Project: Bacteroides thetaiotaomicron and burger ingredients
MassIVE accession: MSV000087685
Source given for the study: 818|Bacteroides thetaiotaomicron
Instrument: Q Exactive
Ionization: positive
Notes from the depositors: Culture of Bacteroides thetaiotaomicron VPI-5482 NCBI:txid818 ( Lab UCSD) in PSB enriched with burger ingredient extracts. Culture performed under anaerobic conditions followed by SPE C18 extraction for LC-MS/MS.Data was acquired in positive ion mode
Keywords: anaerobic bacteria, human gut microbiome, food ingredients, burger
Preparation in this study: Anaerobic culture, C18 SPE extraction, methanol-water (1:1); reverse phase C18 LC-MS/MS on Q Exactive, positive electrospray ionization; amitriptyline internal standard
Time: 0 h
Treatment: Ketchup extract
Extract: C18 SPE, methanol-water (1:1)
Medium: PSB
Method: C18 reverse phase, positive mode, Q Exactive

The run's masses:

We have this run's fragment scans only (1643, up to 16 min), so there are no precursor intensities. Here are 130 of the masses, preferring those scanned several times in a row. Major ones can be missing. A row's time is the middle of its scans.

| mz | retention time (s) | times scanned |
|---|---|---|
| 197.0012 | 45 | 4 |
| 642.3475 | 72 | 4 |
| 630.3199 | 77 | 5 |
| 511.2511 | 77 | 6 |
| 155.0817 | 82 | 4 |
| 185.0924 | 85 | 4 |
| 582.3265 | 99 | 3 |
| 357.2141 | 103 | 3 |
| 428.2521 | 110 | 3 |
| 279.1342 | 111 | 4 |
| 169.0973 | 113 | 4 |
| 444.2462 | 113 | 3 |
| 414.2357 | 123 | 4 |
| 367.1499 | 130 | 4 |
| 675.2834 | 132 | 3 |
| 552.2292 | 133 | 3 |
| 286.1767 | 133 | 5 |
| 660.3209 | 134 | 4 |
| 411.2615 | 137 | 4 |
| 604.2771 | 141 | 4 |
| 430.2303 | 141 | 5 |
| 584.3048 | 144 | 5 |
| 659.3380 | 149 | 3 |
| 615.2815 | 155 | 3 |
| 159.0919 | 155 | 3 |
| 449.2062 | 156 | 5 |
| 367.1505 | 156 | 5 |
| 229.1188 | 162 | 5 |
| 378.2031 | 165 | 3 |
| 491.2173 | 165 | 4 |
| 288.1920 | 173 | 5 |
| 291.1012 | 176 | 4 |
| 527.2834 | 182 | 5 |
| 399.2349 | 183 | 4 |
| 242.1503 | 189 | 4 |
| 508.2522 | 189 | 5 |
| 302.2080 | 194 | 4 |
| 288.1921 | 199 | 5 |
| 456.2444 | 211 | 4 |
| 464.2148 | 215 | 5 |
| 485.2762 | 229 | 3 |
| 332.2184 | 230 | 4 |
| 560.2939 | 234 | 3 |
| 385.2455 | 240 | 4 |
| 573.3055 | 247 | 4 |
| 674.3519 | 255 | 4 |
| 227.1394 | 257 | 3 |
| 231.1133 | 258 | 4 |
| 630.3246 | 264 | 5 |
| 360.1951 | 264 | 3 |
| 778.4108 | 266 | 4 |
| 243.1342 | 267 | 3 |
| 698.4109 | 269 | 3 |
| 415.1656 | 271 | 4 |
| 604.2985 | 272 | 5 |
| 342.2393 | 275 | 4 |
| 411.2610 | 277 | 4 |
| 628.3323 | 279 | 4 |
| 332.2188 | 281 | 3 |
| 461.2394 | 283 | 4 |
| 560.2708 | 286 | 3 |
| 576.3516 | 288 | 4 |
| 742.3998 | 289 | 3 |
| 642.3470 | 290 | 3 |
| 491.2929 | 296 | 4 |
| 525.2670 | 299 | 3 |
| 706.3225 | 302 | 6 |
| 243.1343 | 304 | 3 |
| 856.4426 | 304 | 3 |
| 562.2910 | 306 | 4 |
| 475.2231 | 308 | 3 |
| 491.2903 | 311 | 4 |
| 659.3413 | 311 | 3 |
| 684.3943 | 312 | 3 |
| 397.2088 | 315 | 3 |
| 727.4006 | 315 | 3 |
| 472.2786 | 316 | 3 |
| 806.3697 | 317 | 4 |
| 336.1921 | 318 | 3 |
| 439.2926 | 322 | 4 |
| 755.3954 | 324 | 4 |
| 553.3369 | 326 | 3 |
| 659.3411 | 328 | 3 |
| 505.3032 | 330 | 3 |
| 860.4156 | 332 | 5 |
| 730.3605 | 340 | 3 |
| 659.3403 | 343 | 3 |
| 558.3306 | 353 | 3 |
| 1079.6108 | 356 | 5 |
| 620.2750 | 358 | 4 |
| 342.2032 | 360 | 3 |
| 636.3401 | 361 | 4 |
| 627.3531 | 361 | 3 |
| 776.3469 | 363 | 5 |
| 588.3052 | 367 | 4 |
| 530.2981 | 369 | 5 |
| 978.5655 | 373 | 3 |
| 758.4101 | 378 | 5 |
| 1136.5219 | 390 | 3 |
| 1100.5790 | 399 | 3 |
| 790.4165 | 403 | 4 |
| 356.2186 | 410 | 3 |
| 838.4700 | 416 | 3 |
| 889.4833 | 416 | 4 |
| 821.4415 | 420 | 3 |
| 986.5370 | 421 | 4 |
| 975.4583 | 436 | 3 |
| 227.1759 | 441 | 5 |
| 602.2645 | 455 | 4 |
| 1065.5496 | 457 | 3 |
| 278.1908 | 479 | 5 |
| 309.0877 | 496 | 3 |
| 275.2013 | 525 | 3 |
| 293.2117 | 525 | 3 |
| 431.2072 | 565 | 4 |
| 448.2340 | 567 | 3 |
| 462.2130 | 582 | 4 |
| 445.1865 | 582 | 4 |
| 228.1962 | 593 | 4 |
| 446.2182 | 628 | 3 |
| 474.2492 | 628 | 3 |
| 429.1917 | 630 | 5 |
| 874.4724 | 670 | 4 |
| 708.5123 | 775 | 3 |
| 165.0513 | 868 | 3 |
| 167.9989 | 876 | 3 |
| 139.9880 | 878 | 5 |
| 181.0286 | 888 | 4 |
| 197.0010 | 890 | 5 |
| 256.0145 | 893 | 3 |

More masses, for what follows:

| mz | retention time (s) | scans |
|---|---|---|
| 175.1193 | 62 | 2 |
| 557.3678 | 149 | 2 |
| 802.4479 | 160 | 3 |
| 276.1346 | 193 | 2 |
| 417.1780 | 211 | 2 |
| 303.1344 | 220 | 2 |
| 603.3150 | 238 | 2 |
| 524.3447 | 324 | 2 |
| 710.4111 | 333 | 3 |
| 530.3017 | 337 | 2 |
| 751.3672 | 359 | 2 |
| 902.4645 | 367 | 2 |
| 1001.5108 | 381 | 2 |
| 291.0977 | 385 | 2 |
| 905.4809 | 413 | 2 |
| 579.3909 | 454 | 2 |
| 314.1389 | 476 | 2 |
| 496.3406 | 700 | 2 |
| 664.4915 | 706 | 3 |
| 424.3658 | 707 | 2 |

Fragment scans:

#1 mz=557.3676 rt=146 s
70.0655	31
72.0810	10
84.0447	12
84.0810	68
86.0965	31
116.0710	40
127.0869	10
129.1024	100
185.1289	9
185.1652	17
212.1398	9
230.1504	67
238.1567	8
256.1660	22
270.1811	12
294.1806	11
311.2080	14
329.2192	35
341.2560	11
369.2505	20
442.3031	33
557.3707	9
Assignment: [M+H]+ of C26H48N6O7; a weak lead is CCC(C)C(NC(=O)C(NC(=O)C(CCCCN)NC(=O)C(N)C(C)O)C(C)C)C(=O)N1CCCC1C(=O)O or something close to it. (p = 0.51).
Peak assignments:
- 557.3707 precursor
- 442.3031 C21H40N5O5+
- 369.2505 C18H33N4O4+
- 341.2560 C17H33N4O3+
- 329.2192 C15H29N4O4+
- 270.1811 C13H24N3O3+
- 256.1660 C12H22N3O3+
- 230.1504 C10H20N3O3+
- 212.1398 C10H18N3O2+
- 185.1652 C10H21N2O+
- 185.1289 C9H17N2O2+
- 129.1024 C6H13N2O+
- 127.0869 C6H11N2O+
- 116.0710 C5H10NO2+
- 86.0965 C5H12N+
- 84.0810 C5H10N+
- 84.0447 C4H6NO+
- 72.0810 C4H10N+
- 70.0655 C4H8N+
Candidates for C26H48N6O7 [M+H]+, with the chance of each:
- 0.14 CCC(C)C(NC(=O)C(NC(=O)C(CCCCN)NC(=O)C(N)C(C)O)C(C)C)C(=O)N1CCCC1C(=O)O
- 0.86 other

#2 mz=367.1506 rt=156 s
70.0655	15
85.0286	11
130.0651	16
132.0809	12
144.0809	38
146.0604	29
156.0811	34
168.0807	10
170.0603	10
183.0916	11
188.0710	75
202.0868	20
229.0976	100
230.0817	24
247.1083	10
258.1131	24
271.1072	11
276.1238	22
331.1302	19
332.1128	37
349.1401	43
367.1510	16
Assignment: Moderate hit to 1-beta-D-Glucopyranosyl-L-tryptophan, NC(Cc1cn(C2OC(CO)C(O)C(O)C2O)c2ccccc12)C(=O)O; C17H22N2O7 as [M+H]+. The formula is firmer than the structure.
Peak assignments:
- 367.1510 precursor
- 332.1128 C17H18NO6+ (H2O + NH3 lost)
- 276.1238 C15H18NO4+ (C2H5NO3 lost)
- 258.1131 C15H16NO3+
- 230.0817 C13H12NO3+
- 229.0976 C13H13N2O2+
- 202.0868 C12H12NO2+
- 188.0710 C11H10NO2+
- 183.0916 C12H11N2+
- 170.0603 C11H8NO+
- 168.0807 C12H10N+
- 156.0811 C11H10N+
- 146.0604 C9H8NO+
- 144.0809 C10H10N+
- 132.0809 C9H10N+
- 130.0651 C9H8N+
- 85.0286 C4H5O2+

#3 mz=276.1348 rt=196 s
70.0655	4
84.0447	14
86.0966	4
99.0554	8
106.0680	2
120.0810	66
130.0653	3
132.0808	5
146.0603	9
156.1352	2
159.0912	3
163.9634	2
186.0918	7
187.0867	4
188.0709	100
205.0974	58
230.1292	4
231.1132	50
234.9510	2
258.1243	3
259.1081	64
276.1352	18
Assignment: [M+H]+ of C14H17N3O3; a weak lead is Alanyl-tryptophan, CC(N)C(=O)NC(Cc1c[nH]c2ccccc12)C(=O)O or something close to it. (p = 0.69).
Peak assignments:
- 276.1352 precursor
- 259.1081 C14H15N2O3+ (NH3 lost)
- 231.1132 C13H15N2O2+ (CH3NO lost)
- 230.1292 C13H16N3O+ (CH2O2 lost)
- 205.0974 C11H13N2O2+ (C3H5NO lost)
- 188.0709 C11H10NO2+ (C3H8N2O lost)
- 186.0918 C12H12NO+ (C2H6N2O2 lost)
- 146.0603 C9H8NO+
- 132.0808 C9H10N+
- 120.0810 C8H10N+
- 99.0554 C4H7N2O+
- 84.0447 C4H6NO+

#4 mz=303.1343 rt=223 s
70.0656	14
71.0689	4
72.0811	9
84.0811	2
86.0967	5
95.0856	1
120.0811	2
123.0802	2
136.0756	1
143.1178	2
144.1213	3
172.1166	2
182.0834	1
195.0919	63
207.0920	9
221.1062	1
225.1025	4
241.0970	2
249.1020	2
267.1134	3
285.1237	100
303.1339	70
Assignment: [M+H]+ of C16H18N2O4; best candidate, uncertain: Aspergillspin B, OCC(O)C(O)CC(O)c1nccc2c1[nH]c1ccccc12. (p = 0.67).
Peak assignments:
- 303.1339 precursor
- 285.1237 C16H17N2O3+ (H2O lost)
- 207.0920 C14H11N2+
- 195.0919 C13H11N2+
- 86.0967 C5H12N+
- 72.0811 C4H10N+
- 70.0656 C4H8N+
Candidates for C16H18N2O4 [M+H]+, with the chance of each:
- 0.67 Aspergillspin B, OCC(O)C(O)CC(O)c1nccc2c1[nH]c1ccccc12
- 0.33 other

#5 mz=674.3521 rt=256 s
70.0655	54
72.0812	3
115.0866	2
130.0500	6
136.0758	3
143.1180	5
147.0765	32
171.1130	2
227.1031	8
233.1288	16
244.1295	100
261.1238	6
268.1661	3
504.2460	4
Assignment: [M+H]+ of C32H47N7O9; a weak lead is CC(N)C(=O)NC(C(=O)N1CCCC1C(=O)NC(Cc1ccc(O)cc1)C(=O)N1CCCC1C(=O)NC(CCC(N)=O)C(=O)O)C(C)C or something close to it. (p = 0.52). Class: Carboxylic acids and derivatives.
Peak assignments:
- 261.1238 C14H17N2O3+
- 244.1295 C10H18N3O4+
- 233.1288 C13H17N2O2+
- 227.1031 C10H15N2O4+
- 147.0765 C5H11N2O3+
- 143.1180 C7H15N2O+
- 130.0500 C5H8NO3+
- 70.0655 C4H8N+
Candidates for C32H47N7O9 [M+H]+, with the chance of each:
- 0.37 CC(N)C(=O)NC(C(=O)N1CCCC1C(=O)NC(Cc1ccc(O)cc1)C(=O)N1CCCC1C(=O)NC(CCC(N)=O)C(=O)O)C(C)C
- 0.63 other

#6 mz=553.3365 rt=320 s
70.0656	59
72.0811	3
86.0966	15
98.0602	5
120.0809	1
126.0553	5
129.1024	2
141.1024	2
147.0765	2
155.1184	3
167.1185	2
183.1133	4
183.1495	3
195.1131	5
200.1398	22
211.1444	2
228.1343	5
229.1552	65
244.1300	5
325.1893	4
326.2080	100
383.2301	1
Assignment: [M+H]+ of C26H44N6O7; a weak lead is CCC(C)C(NC(=O)C(N)CC(N)=O)C(=O)N1CCCC1C(=O)N1CCCC1C(=O)NC(CC(C)C)C(=O)O or something close to it. (p = 0.52). Class: Polypeptides. A better scan would help confirm this.
Peak assignments:
- 326.2080 C16H28N3O4+
- 244.1300 C10H18N3O4+
- 229.1552 C11H21N2O3+
- 228.1343 C10H18N3O3+
- 200.1398 C9H18N3O2+
- 195.1131 C10H15N2O2+
- 126.0553 C6H8NO2+
- 98.0602 C5H8NO+
- 86.0966 C5H12N+
- 70.0656 C4H8N+

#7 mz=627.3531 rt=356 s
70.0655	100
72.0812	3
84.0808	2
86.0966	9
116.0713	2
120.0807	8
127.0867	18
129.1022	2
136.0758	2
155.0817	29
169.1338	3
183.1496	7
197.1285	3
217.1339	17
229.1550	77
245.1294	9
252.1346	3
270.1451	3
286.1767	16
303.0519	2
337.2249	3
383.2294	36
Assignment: Likely Isoleucine, L-prolyl-phenylalanyl-prolylglycyl-prolyl-, CCC(C)C(NC(=O)C1CCCN1C(=O)CNC(=O)C1CCCN1C(=O)C(Cc1ccccc1)NC(=O)C1CCCN1)C(=O)O or a close isomer (C32H46N6O7, [M+H]+). (p = 0.74).
Peak assignments:
- 383.2294 C18H31N4O5+
- 286.1767 C13H24N3O4+
- 245.1294 C14H17N2O2+
- 229.1550 C11H21N2O3+
- 217.1339 C13H17N2O+
- 183.1496 C10H19N2O+
- 155.0817 C7H11N2O2+
- 127.0867 C6H11N2O+
- 120.0807 C8H10N+
- 86.0966 C5H12N+
- 70.0655 C4H8N+

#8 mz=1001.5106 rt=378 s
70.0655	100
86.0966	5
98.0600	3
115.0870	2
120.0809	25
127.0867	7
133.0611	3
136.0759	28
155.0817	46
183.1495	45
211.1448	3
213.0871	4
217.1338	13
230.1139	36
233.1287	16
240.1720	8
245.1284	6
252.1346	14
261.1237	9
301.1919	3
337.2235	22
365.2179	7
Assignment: [M+H]+ of C50H68N10O12; a weak lead is CCC(C)C(NC(=O)C1CCCN1C(=O)CNC(=O)C1CCCN1C(=O)C(Cc1ccccc1)NC(=O)C1CCCN1C(=O)C(N)Cc1ccc(O)cc1)C(=O)N1CCCC1C(=O)NC(CC(N)=O)C(=O)O or something close to it. (p = 0.51).
Peak assignments:
- 261.1237 C14H17N2O3+
- 252.1346 C12H18N3O3+
- 245.1284 C14H17N2O2+
- 233.1287 C13H17N2O2+
- 230.1139 C9H16N3O4+
- 217.1338 C13H17N2O+
- 183.1495 C10H19N2O+
- 155.0817 C7H11N2O2+
- 136.0759 C8H10NO+
- 127.0867 C6H11N2O+
- 120.0809 C8H10N+
- 86.0966 C5H12N+
- 70.0655 C4H8N+
Candidates for C50H68N10O12 [M+H]+, with the chance of each:
- 0.41 CCC(C)C(NC(=O)C1CCCN1C(=O)CNC(=O)C1CCCN1C(=O)C(Cc1ccccc1)NC(=O)C1CCCN1C(=O)C(N)Cc1ccc(O)cc1)C(=O)N1CCCC1C(=O)NC(CC(N)=O)C(=O)O
- 0.59 other

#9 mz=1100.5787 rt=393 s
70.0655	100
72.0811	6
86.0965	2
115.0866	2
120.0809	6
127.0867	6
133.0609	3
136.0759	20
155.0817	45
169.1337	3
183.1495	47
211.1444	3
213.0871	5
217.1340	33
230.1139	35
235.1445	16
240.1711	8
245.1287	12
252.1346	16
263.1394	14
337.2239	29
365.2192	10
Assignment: [M+H]+ of C55H77N11O13; a weak lead is CCC(C)C(NC(=O)C1CCCN1C(=O)CNC(=O)C1CCCN1C(=O)C(Cc1ccccc1)NC(=O)C1CCCN1C(=O)C(Cc1ccc(O)cc1)NC(=O)C(N)C(C)C)C(=O)N1CCCC1C(=O)NC(CC(N)=O)C(=O)O or something close to it. (p = 0.56).
Peak assignments:
- 337.2239 C17H29N4O3+
- 263.1394 C14H19N2O3+
- 252.1346 C12H18N3O3+
- 245.1287 C14H17N2O2+
- 240.1711 C12H22N3O2+
- 235.1445 C13H19N2O2+
- 230.1139 C9H16N3O4+
- 217.1340 C13H17N2O+
- 213.0871 C9H13N2O4+
- 183.1495 C10H19N2O+
- 155.0817 C7H11N2O2+
- 136.0759 C8H10NO+
- 127.0867 C6H11N2O+
- 120.0809 C8H10N+
- 72.0811 C4H10N+
- 70.0655 C4H8N+

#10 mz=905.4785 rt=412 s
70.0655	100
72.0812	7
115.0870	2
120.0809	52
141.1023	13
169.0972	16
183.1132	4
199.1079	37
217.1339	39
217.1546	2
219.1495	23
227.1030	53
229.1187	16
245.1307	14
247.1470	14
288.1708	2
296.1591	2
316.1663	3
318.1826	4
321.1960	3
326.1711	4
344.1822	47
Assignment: Likely CC(NC(=O)C(NC(=O)C(N)Cc1ccccc1)C(C)C)C(=O)N1CCCC1C(=O)NC(Cc1ccccc1)C(=O)N1CCCC1C(=O)NC(CCC(=O)O)C(=O)NC(C(=O)O)C(C)C or a close isomer (C46H64N8O11, [M+H]+). (p = 0.74).
Peak assignments:
- 344.1822 C15H26N3O6+
- 318.1826 C17H24N3O3+
- 229.1187 C10H17N2O4+
- 227.1030 C10H15N2O4+
- 219.1495 C13H19N2O+
- 217.1339 C13H17N2O+
- 199.1079 C9H15N2O3+
- 169.0972 C8H13N2O2+
- 141.1023 C7H13N2O+
- 120.0809 C8H10N+
- 72.0812 C4H10N+
- 70.0655 C4H8N+

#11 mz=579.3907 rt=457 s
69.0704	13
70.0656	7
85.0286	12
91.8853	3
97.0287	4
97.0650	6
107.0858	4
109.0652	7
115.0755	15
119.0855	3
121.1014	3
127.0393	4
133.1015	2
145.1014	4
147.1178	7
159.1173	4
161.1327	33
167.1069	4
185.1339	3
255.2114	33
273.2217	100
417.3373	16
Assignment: Formula C33H54O8, ion [M+H]+. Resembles Timosaponin a1 (CC1CCC2(OC1)OC1CC3C4CCC5CC(OC6OC(CO)C(O)C(O)C6O)CCC5(C)C4CCC3(C)C1C2C) but not peak for peak; possibly an isomer.
Peak assignments:
- 273.2217 C19H29O+
- 255.2114 C19H27+
- 161.1327 C12H17+
- 159.1173 C12H15+
- 147.1178 C11H15+
- 145.1014 C11H13+
- 133.1015 C10H13+
- 127.0393 C6H7O3+
- 121.1014 C9H13+
- 115.0755 C6H11O2+
- 107.0858 C8H11+
- 97.0287 C5H5O2+
- 85.0286 C4H5O2+
- 69.0704 C5H9+

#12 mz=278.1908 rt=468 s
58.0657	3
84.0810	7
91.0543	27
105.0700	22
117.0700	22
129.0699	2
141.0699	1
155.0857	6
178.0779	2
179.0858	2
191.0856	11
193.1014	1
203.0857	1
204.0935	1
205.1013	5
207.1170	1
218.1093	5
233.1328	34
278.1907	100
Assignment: [M+H]+ of Amitriptyline (C20H23N); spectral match. CN(C)CCC=C1c2ccccc2CCc2ccccc21.
Peak assignments:
- 278.1907 precursor
- 233.1328 C18H17+ (C2H7N lost)
- 218.1093 C17H14+•
- 207.1170 C16H15+ (C4H9N lost)
- 205.1013 C16H13+ (C4H11N lost)
- 193.1014 C15H13+ (C5H11N lost)
- 191.0856 C15H11+ (C5H13N lost)
- 179.0858 C14H11+ (C6H13N lost)
- 155.0857 C12H11+
- 141.0699 C11H9+
- 129.0699 C10H9+
- 117.0700 C9H9+
- 105.0700 C8H9+
- 91.0543 C7H7+ benzyl/tropylium
- 84.0810 C5H10N+
- 58.0657 C3H8N+ dimethyliminium

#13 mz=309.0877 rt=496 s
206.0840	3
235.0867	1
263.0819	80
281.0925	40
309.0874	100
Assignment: Likely Flazin, O=C(O)c1cc2c([nH]c3ccccc32)c(-c2ccc(CO)o2)n1 (C17H12N2O4, [M+H]+). (p = 0.76).
Peak assignments:
- 309.0874 precursor
- 281.0925 C16H13N2O3+ (CO lost)
- 263.0819 C16H11N2O2+ (CH2O2 lost)
Candidates for C17H12N2O4 [M+H]+, with the chance of each:
- 0.76 Flazin, O=C(O)c1cc2c([nH]c3ccccc32)c(-c2ccc(CO)o2)n1
- 0.24 other

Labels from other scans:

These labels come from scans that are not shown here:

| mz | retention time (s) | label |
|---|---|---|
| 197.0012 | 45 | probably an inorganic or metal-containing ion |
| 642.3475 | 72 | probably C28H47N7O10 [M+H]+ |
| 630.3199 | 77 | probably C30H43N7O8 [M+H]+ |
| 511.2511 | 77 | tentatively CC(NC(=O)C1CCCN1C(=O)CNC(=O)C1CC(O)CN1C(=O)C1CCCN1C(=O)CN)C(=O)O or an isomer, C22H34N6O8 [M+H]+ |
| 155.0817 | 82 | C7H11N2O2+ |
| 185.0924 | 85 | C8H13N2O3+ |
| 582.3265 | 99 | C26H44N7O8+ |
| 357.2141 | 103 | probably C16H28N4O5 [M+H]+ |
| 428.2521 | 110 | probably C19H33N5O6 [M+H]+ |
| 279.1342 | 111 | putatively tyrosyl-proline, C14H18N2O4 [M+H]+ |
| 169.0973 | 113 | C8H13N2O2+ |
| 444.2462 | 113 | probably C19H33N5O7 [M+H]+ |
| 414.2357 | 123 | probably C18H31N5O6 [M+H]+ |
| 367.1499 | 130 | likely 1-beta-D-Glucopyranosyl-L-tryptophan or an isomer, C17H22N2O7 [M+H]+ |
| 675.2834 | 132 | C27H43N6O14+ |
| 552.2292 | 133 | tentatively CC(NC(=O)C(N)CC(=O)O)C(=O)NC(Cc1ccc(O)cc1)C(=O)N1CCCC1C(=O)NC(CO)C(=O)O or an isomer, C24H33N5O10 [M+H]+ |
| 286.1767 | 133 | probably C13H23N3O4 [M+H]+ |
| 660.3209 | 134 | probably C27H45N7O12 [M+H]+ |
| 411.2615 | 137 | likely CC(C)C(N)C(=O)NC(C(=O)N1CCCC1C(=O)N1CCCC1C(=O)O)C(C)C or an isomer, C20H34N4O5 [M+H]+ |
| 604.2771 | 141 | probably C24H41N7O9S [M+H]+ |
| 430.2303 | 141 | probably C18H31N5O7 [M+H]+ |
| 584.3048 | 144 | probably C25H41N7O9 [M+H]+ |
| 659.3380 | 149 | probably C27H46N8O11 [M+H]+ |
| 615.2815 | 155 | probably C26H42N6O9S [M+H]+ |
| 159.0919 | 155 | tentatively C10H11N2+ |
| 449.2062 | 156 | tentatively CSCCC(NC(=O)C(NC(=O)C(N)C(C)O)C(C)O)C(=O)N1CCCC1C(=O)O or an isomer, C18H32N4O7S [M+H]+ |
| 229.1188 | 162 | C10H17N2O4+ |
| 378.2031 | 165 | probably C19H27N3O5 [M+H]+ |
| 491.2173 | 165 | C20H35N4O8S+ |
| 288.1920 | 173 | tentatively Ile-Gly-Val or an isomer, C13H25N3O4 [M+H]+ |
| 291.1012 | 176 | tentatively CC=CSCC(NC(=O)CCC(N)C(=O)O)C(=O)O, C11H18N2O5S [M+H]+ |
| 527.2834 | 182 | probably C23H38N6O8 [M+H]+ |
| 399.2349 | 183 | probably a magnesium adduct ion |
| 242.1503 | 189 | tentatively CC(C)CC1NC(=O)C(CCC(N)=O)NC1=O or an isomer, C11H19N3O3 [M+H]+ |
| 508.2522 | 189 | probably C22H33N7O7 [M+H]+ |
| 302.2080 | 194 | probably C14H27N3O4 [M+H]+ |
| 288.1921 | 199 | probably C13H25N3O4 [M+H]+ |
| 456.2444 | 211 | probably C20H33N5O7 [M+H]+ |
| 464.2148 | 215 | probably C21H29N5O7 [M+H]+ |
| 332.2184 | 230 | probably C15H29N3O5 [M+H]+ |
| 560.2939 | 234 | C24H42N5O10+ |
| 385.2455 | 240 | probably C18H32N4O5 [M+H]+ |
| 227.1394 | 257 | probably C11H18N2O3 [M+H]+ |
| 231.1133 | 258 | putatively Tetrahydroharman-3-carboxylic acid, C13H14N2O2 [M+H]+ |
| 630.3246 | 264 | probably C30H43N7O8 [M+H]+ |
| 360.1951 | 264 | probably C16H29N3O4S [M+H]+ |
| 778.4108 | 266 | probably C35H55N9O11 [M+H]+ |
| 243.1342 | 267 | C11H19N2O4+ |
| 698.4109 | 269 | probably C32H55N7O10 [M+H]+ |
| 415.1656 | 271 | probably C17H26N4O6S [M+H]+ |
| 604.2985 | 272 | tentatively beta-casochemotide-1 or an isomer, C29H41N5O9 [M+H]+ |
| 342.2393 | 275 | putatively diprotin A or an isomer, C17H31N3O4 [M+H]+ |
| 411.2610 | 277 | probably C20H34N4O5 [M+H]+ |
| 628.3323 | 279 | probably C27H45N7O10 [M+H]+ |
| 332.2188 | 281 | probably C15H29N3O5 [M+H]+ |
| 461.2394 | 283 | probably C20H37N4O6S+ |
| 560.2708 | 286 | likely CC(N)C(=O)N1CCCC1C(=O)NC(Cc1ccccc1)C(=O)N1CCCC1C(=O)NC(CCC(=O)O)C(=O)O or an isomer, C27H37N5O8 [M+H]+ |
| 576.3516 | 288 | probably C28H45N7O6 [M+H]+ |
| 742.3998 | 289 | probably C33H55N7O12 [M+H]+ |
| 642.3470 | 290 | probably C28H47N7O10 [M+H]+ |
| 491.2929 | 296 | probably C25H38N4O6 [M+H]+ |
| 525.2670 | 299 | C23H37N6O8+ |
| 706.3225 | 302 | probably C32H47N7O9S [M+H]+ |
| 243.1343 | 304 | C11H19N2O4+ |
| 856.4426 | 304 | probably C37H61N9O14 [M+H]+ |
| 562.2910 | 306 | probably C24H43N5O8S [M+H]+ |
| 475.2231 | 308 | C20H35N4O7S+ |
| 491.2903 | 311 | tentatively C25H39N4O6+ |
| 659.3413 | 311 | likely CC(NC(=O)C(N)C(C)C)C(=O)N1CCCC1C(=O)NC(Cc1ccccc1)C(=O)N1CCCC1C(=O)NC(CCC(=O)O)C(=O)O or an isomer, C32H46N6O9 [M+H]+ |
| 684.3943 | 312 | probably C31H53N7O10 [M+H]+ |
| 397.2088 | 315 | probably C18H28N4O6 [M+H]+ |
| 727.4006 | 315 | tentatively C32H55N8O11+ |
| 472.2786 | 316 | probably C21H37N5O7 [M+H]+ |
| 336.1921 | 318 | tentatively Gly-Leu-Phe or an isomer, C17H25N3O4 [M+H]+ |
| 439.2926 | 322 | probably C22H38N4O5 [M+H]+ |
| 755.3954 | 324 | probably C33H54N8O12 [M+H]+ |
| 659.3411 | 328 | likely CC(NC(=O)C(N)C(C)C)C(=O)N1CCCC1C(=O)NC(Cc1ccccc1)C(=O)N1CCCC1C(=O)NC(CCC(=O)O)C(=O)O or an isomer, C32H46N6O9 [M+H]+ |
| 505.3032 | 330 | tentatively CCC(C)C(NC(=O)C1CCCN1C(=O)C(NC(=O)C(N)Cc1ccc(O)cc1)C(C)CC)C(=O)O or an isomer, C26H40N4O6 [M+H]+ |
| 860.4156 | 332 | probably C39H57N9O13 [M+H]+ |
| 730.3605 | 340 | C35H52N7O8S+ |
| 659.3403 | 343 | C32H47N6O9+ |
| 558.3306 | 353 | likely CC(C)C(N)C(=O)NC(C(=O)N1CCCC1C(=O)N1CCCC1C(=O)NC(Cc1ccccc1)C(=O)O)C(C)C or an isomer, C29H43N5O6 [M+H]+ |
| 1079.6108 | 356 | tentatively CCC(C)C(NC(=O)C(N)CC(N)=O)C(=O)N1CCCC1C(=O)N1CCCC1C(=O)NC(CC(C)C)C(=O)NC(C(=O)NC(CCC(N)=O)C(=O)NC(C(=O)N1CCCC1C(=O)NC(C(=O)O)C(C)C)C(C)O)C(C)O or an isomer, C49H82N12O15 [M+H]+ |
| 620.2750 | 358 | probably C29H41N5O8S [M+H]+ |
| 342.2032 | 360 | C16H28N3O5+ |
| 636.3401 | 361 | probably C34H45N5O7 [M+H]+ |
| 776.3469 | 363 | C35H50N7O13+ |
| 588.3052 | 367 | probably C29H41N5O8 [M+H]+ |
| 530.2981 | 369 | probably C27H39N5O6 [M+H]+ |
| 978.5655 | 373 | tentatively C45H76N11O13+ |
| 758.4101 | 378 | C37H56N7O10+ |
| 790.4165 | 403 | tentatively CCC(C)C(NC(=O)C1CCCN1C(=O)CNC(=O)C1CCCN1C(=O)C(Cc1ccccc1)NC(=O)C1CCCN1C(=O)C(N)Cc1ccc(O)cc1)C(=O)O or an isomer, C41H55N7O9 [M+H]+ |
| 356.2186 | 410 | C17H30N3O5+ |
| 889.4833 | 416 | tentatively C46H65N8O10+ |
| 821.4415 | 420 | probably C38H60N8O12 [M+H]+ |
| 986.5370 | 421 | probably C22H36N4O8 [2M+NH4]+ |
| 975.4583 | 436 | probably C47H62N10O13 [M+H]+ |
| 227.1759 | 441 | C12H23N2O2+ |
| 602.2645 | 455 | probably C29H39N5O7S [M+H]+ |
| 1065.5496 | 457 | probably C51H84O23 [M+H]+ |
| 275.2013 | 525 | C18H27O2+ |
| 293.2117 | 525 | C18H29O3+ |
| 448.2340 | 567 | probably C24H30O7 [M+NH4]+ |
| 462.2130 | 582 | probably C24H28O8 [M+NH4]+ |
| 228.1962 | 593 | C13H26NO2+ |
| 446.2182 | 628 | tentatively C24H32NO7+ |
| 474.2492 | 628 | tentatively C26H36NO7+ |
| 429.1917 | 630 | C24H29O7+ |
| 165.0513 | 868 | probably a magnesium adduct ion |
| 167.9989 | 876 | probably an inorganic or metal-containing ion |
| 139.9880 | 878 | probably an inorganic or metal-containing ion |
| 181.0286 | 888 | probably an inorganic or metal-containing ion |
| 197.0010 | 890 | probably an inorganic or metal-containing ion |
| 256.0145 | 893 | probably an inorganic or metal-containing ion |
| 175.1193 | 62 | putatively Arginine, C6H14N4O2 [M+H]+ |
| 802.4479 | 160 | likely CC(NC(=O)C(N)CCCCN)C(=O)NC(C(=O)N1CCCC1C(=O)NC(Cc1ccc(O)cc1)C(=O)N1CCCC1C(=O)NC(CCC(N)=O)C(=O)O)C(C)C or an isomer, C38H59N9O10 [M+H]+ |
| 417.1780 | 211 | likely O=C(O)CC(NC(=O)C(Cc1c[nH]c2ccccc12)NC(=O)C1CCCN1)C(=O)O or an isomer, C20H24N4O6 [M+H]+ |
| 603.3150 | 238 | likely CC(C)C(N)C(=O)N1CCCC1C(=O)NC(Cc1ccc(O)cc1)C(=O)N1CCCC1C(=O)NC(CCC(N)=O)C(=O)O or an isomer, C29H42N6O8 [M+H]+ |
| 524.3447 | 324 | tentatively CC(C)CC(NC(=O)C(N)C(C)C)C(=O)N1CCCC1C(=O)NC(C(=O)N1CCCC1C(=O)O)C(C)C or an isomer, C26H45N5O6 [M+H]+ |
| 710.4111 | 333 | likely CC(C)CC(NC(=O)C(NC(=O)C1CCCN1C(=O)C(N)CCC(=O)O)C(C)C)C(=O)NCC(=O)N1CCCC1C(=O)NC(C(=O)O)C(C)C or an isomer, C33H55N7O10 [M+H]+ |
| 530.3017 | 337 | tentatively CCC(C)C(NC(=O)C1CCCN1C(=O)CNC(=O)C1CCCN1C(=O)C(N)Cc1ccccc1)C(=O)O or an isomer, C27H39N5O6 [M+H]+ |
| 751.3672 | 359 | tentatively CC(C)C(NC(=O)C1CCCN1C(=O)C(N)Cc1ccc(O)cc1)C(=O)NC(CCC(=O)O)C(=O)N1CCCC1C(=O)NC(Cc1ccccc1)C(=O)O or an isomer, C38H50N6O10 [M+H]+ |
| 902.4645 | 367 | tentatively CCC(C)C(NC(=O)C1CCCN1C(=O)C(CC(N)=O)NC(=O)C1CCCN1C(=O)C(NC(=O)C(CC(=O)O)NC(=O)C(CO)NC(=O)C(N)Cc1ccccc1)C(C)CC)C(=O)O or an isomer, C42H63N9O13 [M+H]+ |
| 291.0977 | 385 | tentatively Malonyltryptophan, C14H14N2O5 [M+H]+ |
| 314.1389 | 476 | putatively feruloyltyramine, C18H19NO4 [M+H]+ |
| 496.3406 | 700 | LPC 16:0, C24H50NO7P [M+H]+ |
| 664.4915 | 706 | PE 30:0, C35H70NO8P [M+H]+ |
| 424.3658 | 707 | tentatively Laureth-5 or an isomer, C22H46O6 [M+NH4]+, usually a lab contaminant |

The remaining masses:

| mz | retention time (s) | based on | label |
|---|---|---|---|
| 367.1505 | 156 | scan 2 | tentatively 1-beta-D-Glucopyranosyl-L-tryptophan or an isomer, C17H22N2O7 [M+H]+ |
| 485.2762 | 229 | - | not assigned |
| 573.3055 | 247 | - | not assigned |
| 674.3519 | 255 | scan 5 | tentatively CC(N)C(=O)NC(C(=O)N1CCCC1C(=O)NC(Cc1ccc(O)cc1)C(=O)N1CCCC1C(=O)NC(CCC(N)=O)C(=O)O)C(C)C or an isomer, C32H47N7O9 [M+H]+ |
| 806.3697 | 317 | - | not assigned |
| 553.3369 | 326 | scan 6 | tentatively CCC(C)C(NC(=O)C(N)CC(N)=O)C(=O)N1CCCC1C(=O)N1CCCC1C(=O)NC(CC(C)C)C(=O)O or an isomer, C26H44N6O7 [M+H]+ |
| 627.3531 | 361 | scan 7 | likely Isoleucine, L-prolyl-phenylalanyl-prolylglycyl-prolyl- or an isomer, C32H46N6O7 [M+H]+ |
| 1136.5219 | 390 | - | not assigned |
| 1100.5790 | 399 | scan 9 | tentatively CCC(C)C(NC(=O)C1CCCN1C(=O)CNC(=O)C1CCCN1C(=O)C(Cc1ccccc1)NC(=O)C1CCCN1C(=O)C(Cc1ccc(O)cc1)NC(=O)C(N)C(C)C)C(=O)N1CCCC1C(=O)NC(CC(N)=O)C(=O)O or an isomer, C55H77N11O13 [M+H]+ |
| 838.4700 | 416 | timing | probably [M+NH4]+ of the molecule that gives 821.4415 (C38H60N8O12) |
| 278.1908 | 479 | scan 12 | putatively Amitriptyline, C20H23N [M+H]+ |
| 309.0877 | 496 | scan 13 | likely Flazin, C17H12N2O4 [M+H]+ |
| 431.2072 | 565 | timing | probably [M+H]+ of the molecule that gives 448.2340 (C24H30O7) |
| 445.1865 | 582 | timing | probably [M+H]+ of the molecule that gives 462.2130 (C24H28O8) |
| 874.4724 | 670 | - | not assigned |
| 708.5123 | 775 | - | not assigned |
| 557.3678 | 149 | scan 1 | tentatively CCC(C)C(NC(=O)C(NC(=O)C(CCCCN)NC(=O)C(N)C(C)O)C(C)C)C(=O)N1CCCC1C(=O)O or an isomer, C26H48N6O7 [M+H]+ |
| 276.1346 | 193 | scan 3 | tentatively Alanyl-tryptophan or an isomer, C14H17N3O3 [M+H]+ |
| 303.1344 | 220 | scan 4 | tentatively Aspergillspin B, C16H18N2O4 [M+H]+ |
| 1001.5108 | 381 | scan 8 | tentatively CCC(C)C(NC(=O)C1CCCN1C(=O)CNC(=O)C1CCCN1C(=O)C(Cc1ccccc1)NC(=O)C1CCCN1C(=O)C(N)Cc1ccc(O)cc1)C(=O)N1CCCC1C(=O)NC(CC(N)=O)C(=O)O or an isomer, C50H68N10O12 [M+H]+ |
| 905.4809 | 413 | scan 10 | likely CC(NC(=O)C(NC(=O)C(N)Cc1ccccc1)C(C)C)C(=O)N1CCCC1C(=O)NC(Cc1ccccc1)C(=O)N1CCCC1C(=O)NC(CCC(=O)O)C(=O)NC(C(=O)O)C(C)C or an isomer, C46H64N8O11 [M+H]+ |
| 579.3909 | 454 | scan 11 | tentatively Timosaponin a1 or an isomer, C33H54O8 [M+H]+ |

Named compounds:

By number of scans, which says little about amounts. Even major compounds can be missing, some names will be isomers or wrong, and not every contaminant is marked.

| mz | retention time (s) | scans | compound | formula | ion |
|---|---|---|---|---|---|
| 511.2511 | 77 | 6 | tentatively CC(NC(=O)C1CCCN1C(=O)CNC(=O)C1CC(O)CN1C(=O)C1CCCN1C(=O)CN)C(=O)O or an isomer | C22H34N6O8 | [M+H]+ |
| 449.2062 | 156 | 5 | tentatively CSCCC(NC(=O)C(NC(=O)C(N)C(C)O)C(C)O)C(=O)N1CCCC1C(=O)O or an isomer | C18H32N4O7S | [M+H]+ |
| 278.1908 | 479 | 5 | putatively Amitriptyline | C20H23N | [M+H]+ |
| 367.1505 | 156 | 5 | tentatively 1-beta-D-Glucopyranosyl-L-tryptophan or an isomer | C17H22N2O7 | [M+H]+ |
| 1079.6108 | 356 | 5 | tentatively CCC(C)C(NC(=O)C(N)CC(N)=O)C(=O)N1CCCC1C(=O)N1CCCC1C(=O)NC(CC(C)C)C(=O)NC(C(=O)NC(CCC(N)=O)C(=O)NC(C(=O)N1CCCC1C(=O)NC(C(=O)O)C(C)C)C(C)O)C(C)O or an isomer | C49H82N12O15 | [M+H]+ |
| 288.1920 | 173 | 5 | tentatively Ile-Gly-Val or an isomer | C13H25N3O4 | [M+H]+ |
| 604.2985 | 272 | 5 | tentatively beta-casochemotide-1 or an isomer | C29H41N5O9 | [M+H]+ |
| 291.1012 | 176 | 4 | tentatively CC=CSCC(NC(=O)CCC(N)C(=O)O)C(=O)O | C11H18N2O5S | [M+H]+ |
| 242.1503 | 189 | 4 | tentatively CC(C)CC1NC(=O)C(CCC(N)=O)NC1=O or an isomer | C11H19N3O3 | [M+H]+ |
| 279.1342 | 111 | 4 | putatively tyrosyl-proline | C14H18N2O4 | [M+H]+ |
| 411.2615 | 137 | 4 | likely CC(C)C(N)C(=O)NC(C(=O)N1CCCC1C(=O)N1CCCC1C(=O)O)C(C)C or an isomer | C20H34N4O5 | [M+H]+ |
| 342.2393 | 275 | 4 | putatively diprotin A or an isomer | C17H31N3O4 | [M+H]+ |
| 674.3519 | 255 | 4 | tentatively CC(N)C(=O)NC(C(=O)N1CCCC1C(=O)NC(Cc1ccc(O)cc1)C(=O)N1CCCC1C(=O)NC(CCC(N)=O)C(=O)O)C(C)C or an isomer | C32H47N7O9 | [M+H]+ |
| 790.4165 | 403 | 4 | tentatively CCC(C)C(NC(=O)C1CCCN1C(=O)CNC(=O)C1CCCN1C(=O)C(Cc1ccccc1)NC(=O)C1CCCN1C(=O)C(N)Cc1ccc(O)cc1)C(=O)O or an isomer | C41H55N7O9 | [M+H]+ |
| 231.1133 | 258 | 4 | putatively Tetrahydroharman-3-carboxylic acid | C13H14N2O2 | [M+H]+ |
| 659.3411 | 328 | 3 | likely CC(NC(=O)C(N)C(C)C)C(=O)N1CCCC1C(=O)NC(Cc1ccccc1)C(=O)N1CCCC1C(=O)NC(CCC(=O)O)C(=O)O or an isomer | C32H46N6O9 | [M+H]+ |
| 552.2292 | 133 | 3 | tentatively CC(NC(=O)C(N)CC(=O)O)C(=O)NC(Cc1ccc(O)cc1)C(=O)N1CCCC1C(=O)NC(CO)C(=O)O or an isomer | C24H33N5O10 | [M+H]+ |
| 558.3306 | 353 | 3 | likely CC(C)C(N)C(=O)NC(C(=O)N1CCCC1C(=O)N1CCCC1C(=O)NC(Cc1ccccc1)C(=O)O)C(C)C or an isomer | C29H43N5O6 | [M+H]+ |
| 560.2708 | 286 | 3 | likely CC(N)C(=O)N1CCCC1C(=O)NC(Cc1ccccc1)C(=O)N1CCCC1C(=O)NC(CCC(=O)O)C(=O)O or an isomer | C27H37N5O8 | [M+H]+ |
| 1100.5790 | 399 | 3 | tentatively CCC(C)C(NC(=O)C1CCCN1C(=O)CNC(=O)C1CCCN1C(=O)C(Cc1ccccc1)NC(=O)C1CCCN1C(=O)C(Cc1ccc(O)cc1)NC(=O)C(N)C(C)C)C(=O)N1CCCC1C(=O)NC(CC(N)=O)C(=O)O or an isomer | C55H77N11O13 | [M+H]+ |
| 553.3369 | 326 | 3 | tentatively CCC(C)C(NC(=O)C(N)CC(N)=O)C(=O)N1CCCC1C(=O)N1CCCC1C(=O)NC(CC(C)C)C(=O)O or an isomer | C26H44N6O7 | [M+H]+ |
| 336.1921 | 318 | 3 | tentatively Gly-Leu-Phe or an isomer | C17H25N3O4 | [M+H]+ |
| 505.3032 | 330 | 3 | tentatively CCC(C)C(NC(=O)C1CCCN1C(=O)C(NC(=O)C(N)Cc1ccc(O)cc1)C(C)CC)C(=O)O or an isomer | C26H40N4O6 | [M+H]+ |
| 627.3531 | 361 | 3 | likely Isoleucine, L-prolyl-phenylalanyl-prolylglycyl-prolyl- or an isomer | C32H46N6O7 | [M+H]+ |
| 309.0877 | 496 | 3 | likely Flazin | C17H12N2O4 | [M+H]+ |
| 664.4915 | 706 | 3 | PE 30:0 | C35H70NO8P | [M+H]+ |
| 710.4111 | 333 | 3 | likely CC(C)CC(NC(=O)C(NC(=O)C1CCCN1C(=O)C(N)CCC(=O)O)C(C)C)C(=O)NCC(=O)N1CCCC1C(=O)NC(C(=O)O)C(C)C or an isomer | C33H55N7O10 | [M+H]+ |
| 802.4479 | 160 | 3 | likely CC(NC(=O)C(N)CCCCN)C(=O)NC(C(=O)N1CCCC1C(=O)NC(Cc1ccc(O)cc1)C(=O)N1CCCC1C(=O)NC(CCC(N)=O)C(=O)O)C(C)C or an isomer | C38H59N9O10 | [M+H]+ |
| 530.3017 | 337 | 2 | tentatively CCC(C)C(NC(=O)C1CCCN1C(=O)CNC(=O)C1CCCN1C(=O)C(N)Cc1ccccc1)C(=O)O or an isomer | C27H39N5O6 | [M+H]+ |
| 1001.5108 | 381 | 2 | tentatively CCC(C)C(NC(=O)C1CCCN1C(=O)CNC(=O)C1CCCN1C(=O)C(Cc1ccccc1)NC(=O)C1CCCN1C(=O)C(N)Cc1ccc(O)cc1)C(=O)N1CCCC1C(=O)NC(CC(N)=O)C(=O)O or an isomer | C50H68N10O12 | [M+H]+ |
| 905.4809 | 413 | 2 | likely CC(NC(=O)C(NC(=O)C(N)Cc1ccccc1)C(C)C)C(=O)N1CCCC1C(=O)NC(Cc1ccccc1)C(=O)N1CCCC1C(=O)NC(CCC(=O)O)C(=O)NC(C(=O)O)C(C)C or an isomer | C46H64N8O11 | [M+H]+ |
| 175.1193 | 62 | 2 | putatively Arginine | C6H14N4O2 | [M+H]+ |
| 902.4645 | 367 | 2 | tentatively CCC(C)C(NC(=O)C1CCCN1C(=O)C(CC(N)=O)NC(=O)C1CCCN1C(=O)C(NC(=O)C(CC(=O)O)NC(=O)C(CO)NC(=O)C(N)Cc1ccccc1)C(C)CC)C(=O)O or an isomer | C42H63N9O13 | [M+H]+ |
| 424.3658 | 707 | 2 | tentatively Laureth-5 or an isomer, usually a lab contaminant | C22H46O6 | [M+NH4]+ |
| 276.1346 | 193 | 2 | tentatively Alanyl-tryptophan or an isomer | C14H17N3O3 | [M+H]+ |
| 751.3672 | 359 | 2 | tentatively CC(C)C(NC(=O)C1CCCN1C(=O)C(N)Cc1ccc(O)cc1)C(=O)NC(CCC(=O)O)C(=O)N1CCCC1C(=O)NC(Cc1ccccc1)C(=O)O or an isomer | C38H50N6O10 | [M+H]+ |
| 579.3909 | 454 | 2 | tentatively Timosaponin a1 or an isomer | C33H54O8 | [M+H]+ |
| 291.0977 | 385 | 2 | tentatively Malonyltryptophan | C14H14N2O5 | [M+H]+ |
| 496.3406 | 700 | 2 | LPC 16:0 | C24H50NO7P | [M+H]+ |
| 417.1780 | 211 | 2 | likely O=C(O)CC(NC(=O)C(Cc1c[nH]c2ccccc12)NC(=O)C1CCCN1)C(=O)O or an isomer | C20H24N4O6 | [M+H]+ |
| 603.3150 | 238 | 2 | likely CC(C)C(N)C(=O)N1CCCC1C(=O)NC(Cc1ccc(O)cc1)C(=O)N1CCCC1C(=O)NC(CCC(N)=O)C(=O)O or an isomer | C29H42N6O8 | [M+H]+ |
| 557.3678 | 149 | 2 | tentatively CCC(C)C(NC(=O)C(NC(=O)C(CCCCN)NC(=O)C(N)C(C)O)C(C)C)C(=O)N1CCCC1C(=O)O or an isomer | C26H48N6O7 | [M+H]+ |
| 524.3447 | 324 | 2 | tentatively CC(C)CC(NC(=O)C(N)C(C)C)C(=O)N1CCCC1C(=O)NC(C(=O)N1CCCC1C(=O)O)C(C)C or an isomer | C26H45N5O6 | [M+H]+ |
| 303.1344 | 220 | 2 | tentatively Aspergillspin B | C16H18N2O4 | [M+H]+ |
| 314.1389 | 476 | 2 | putatively feruloyltyramine | C18H19NO4 | [M+H]+ |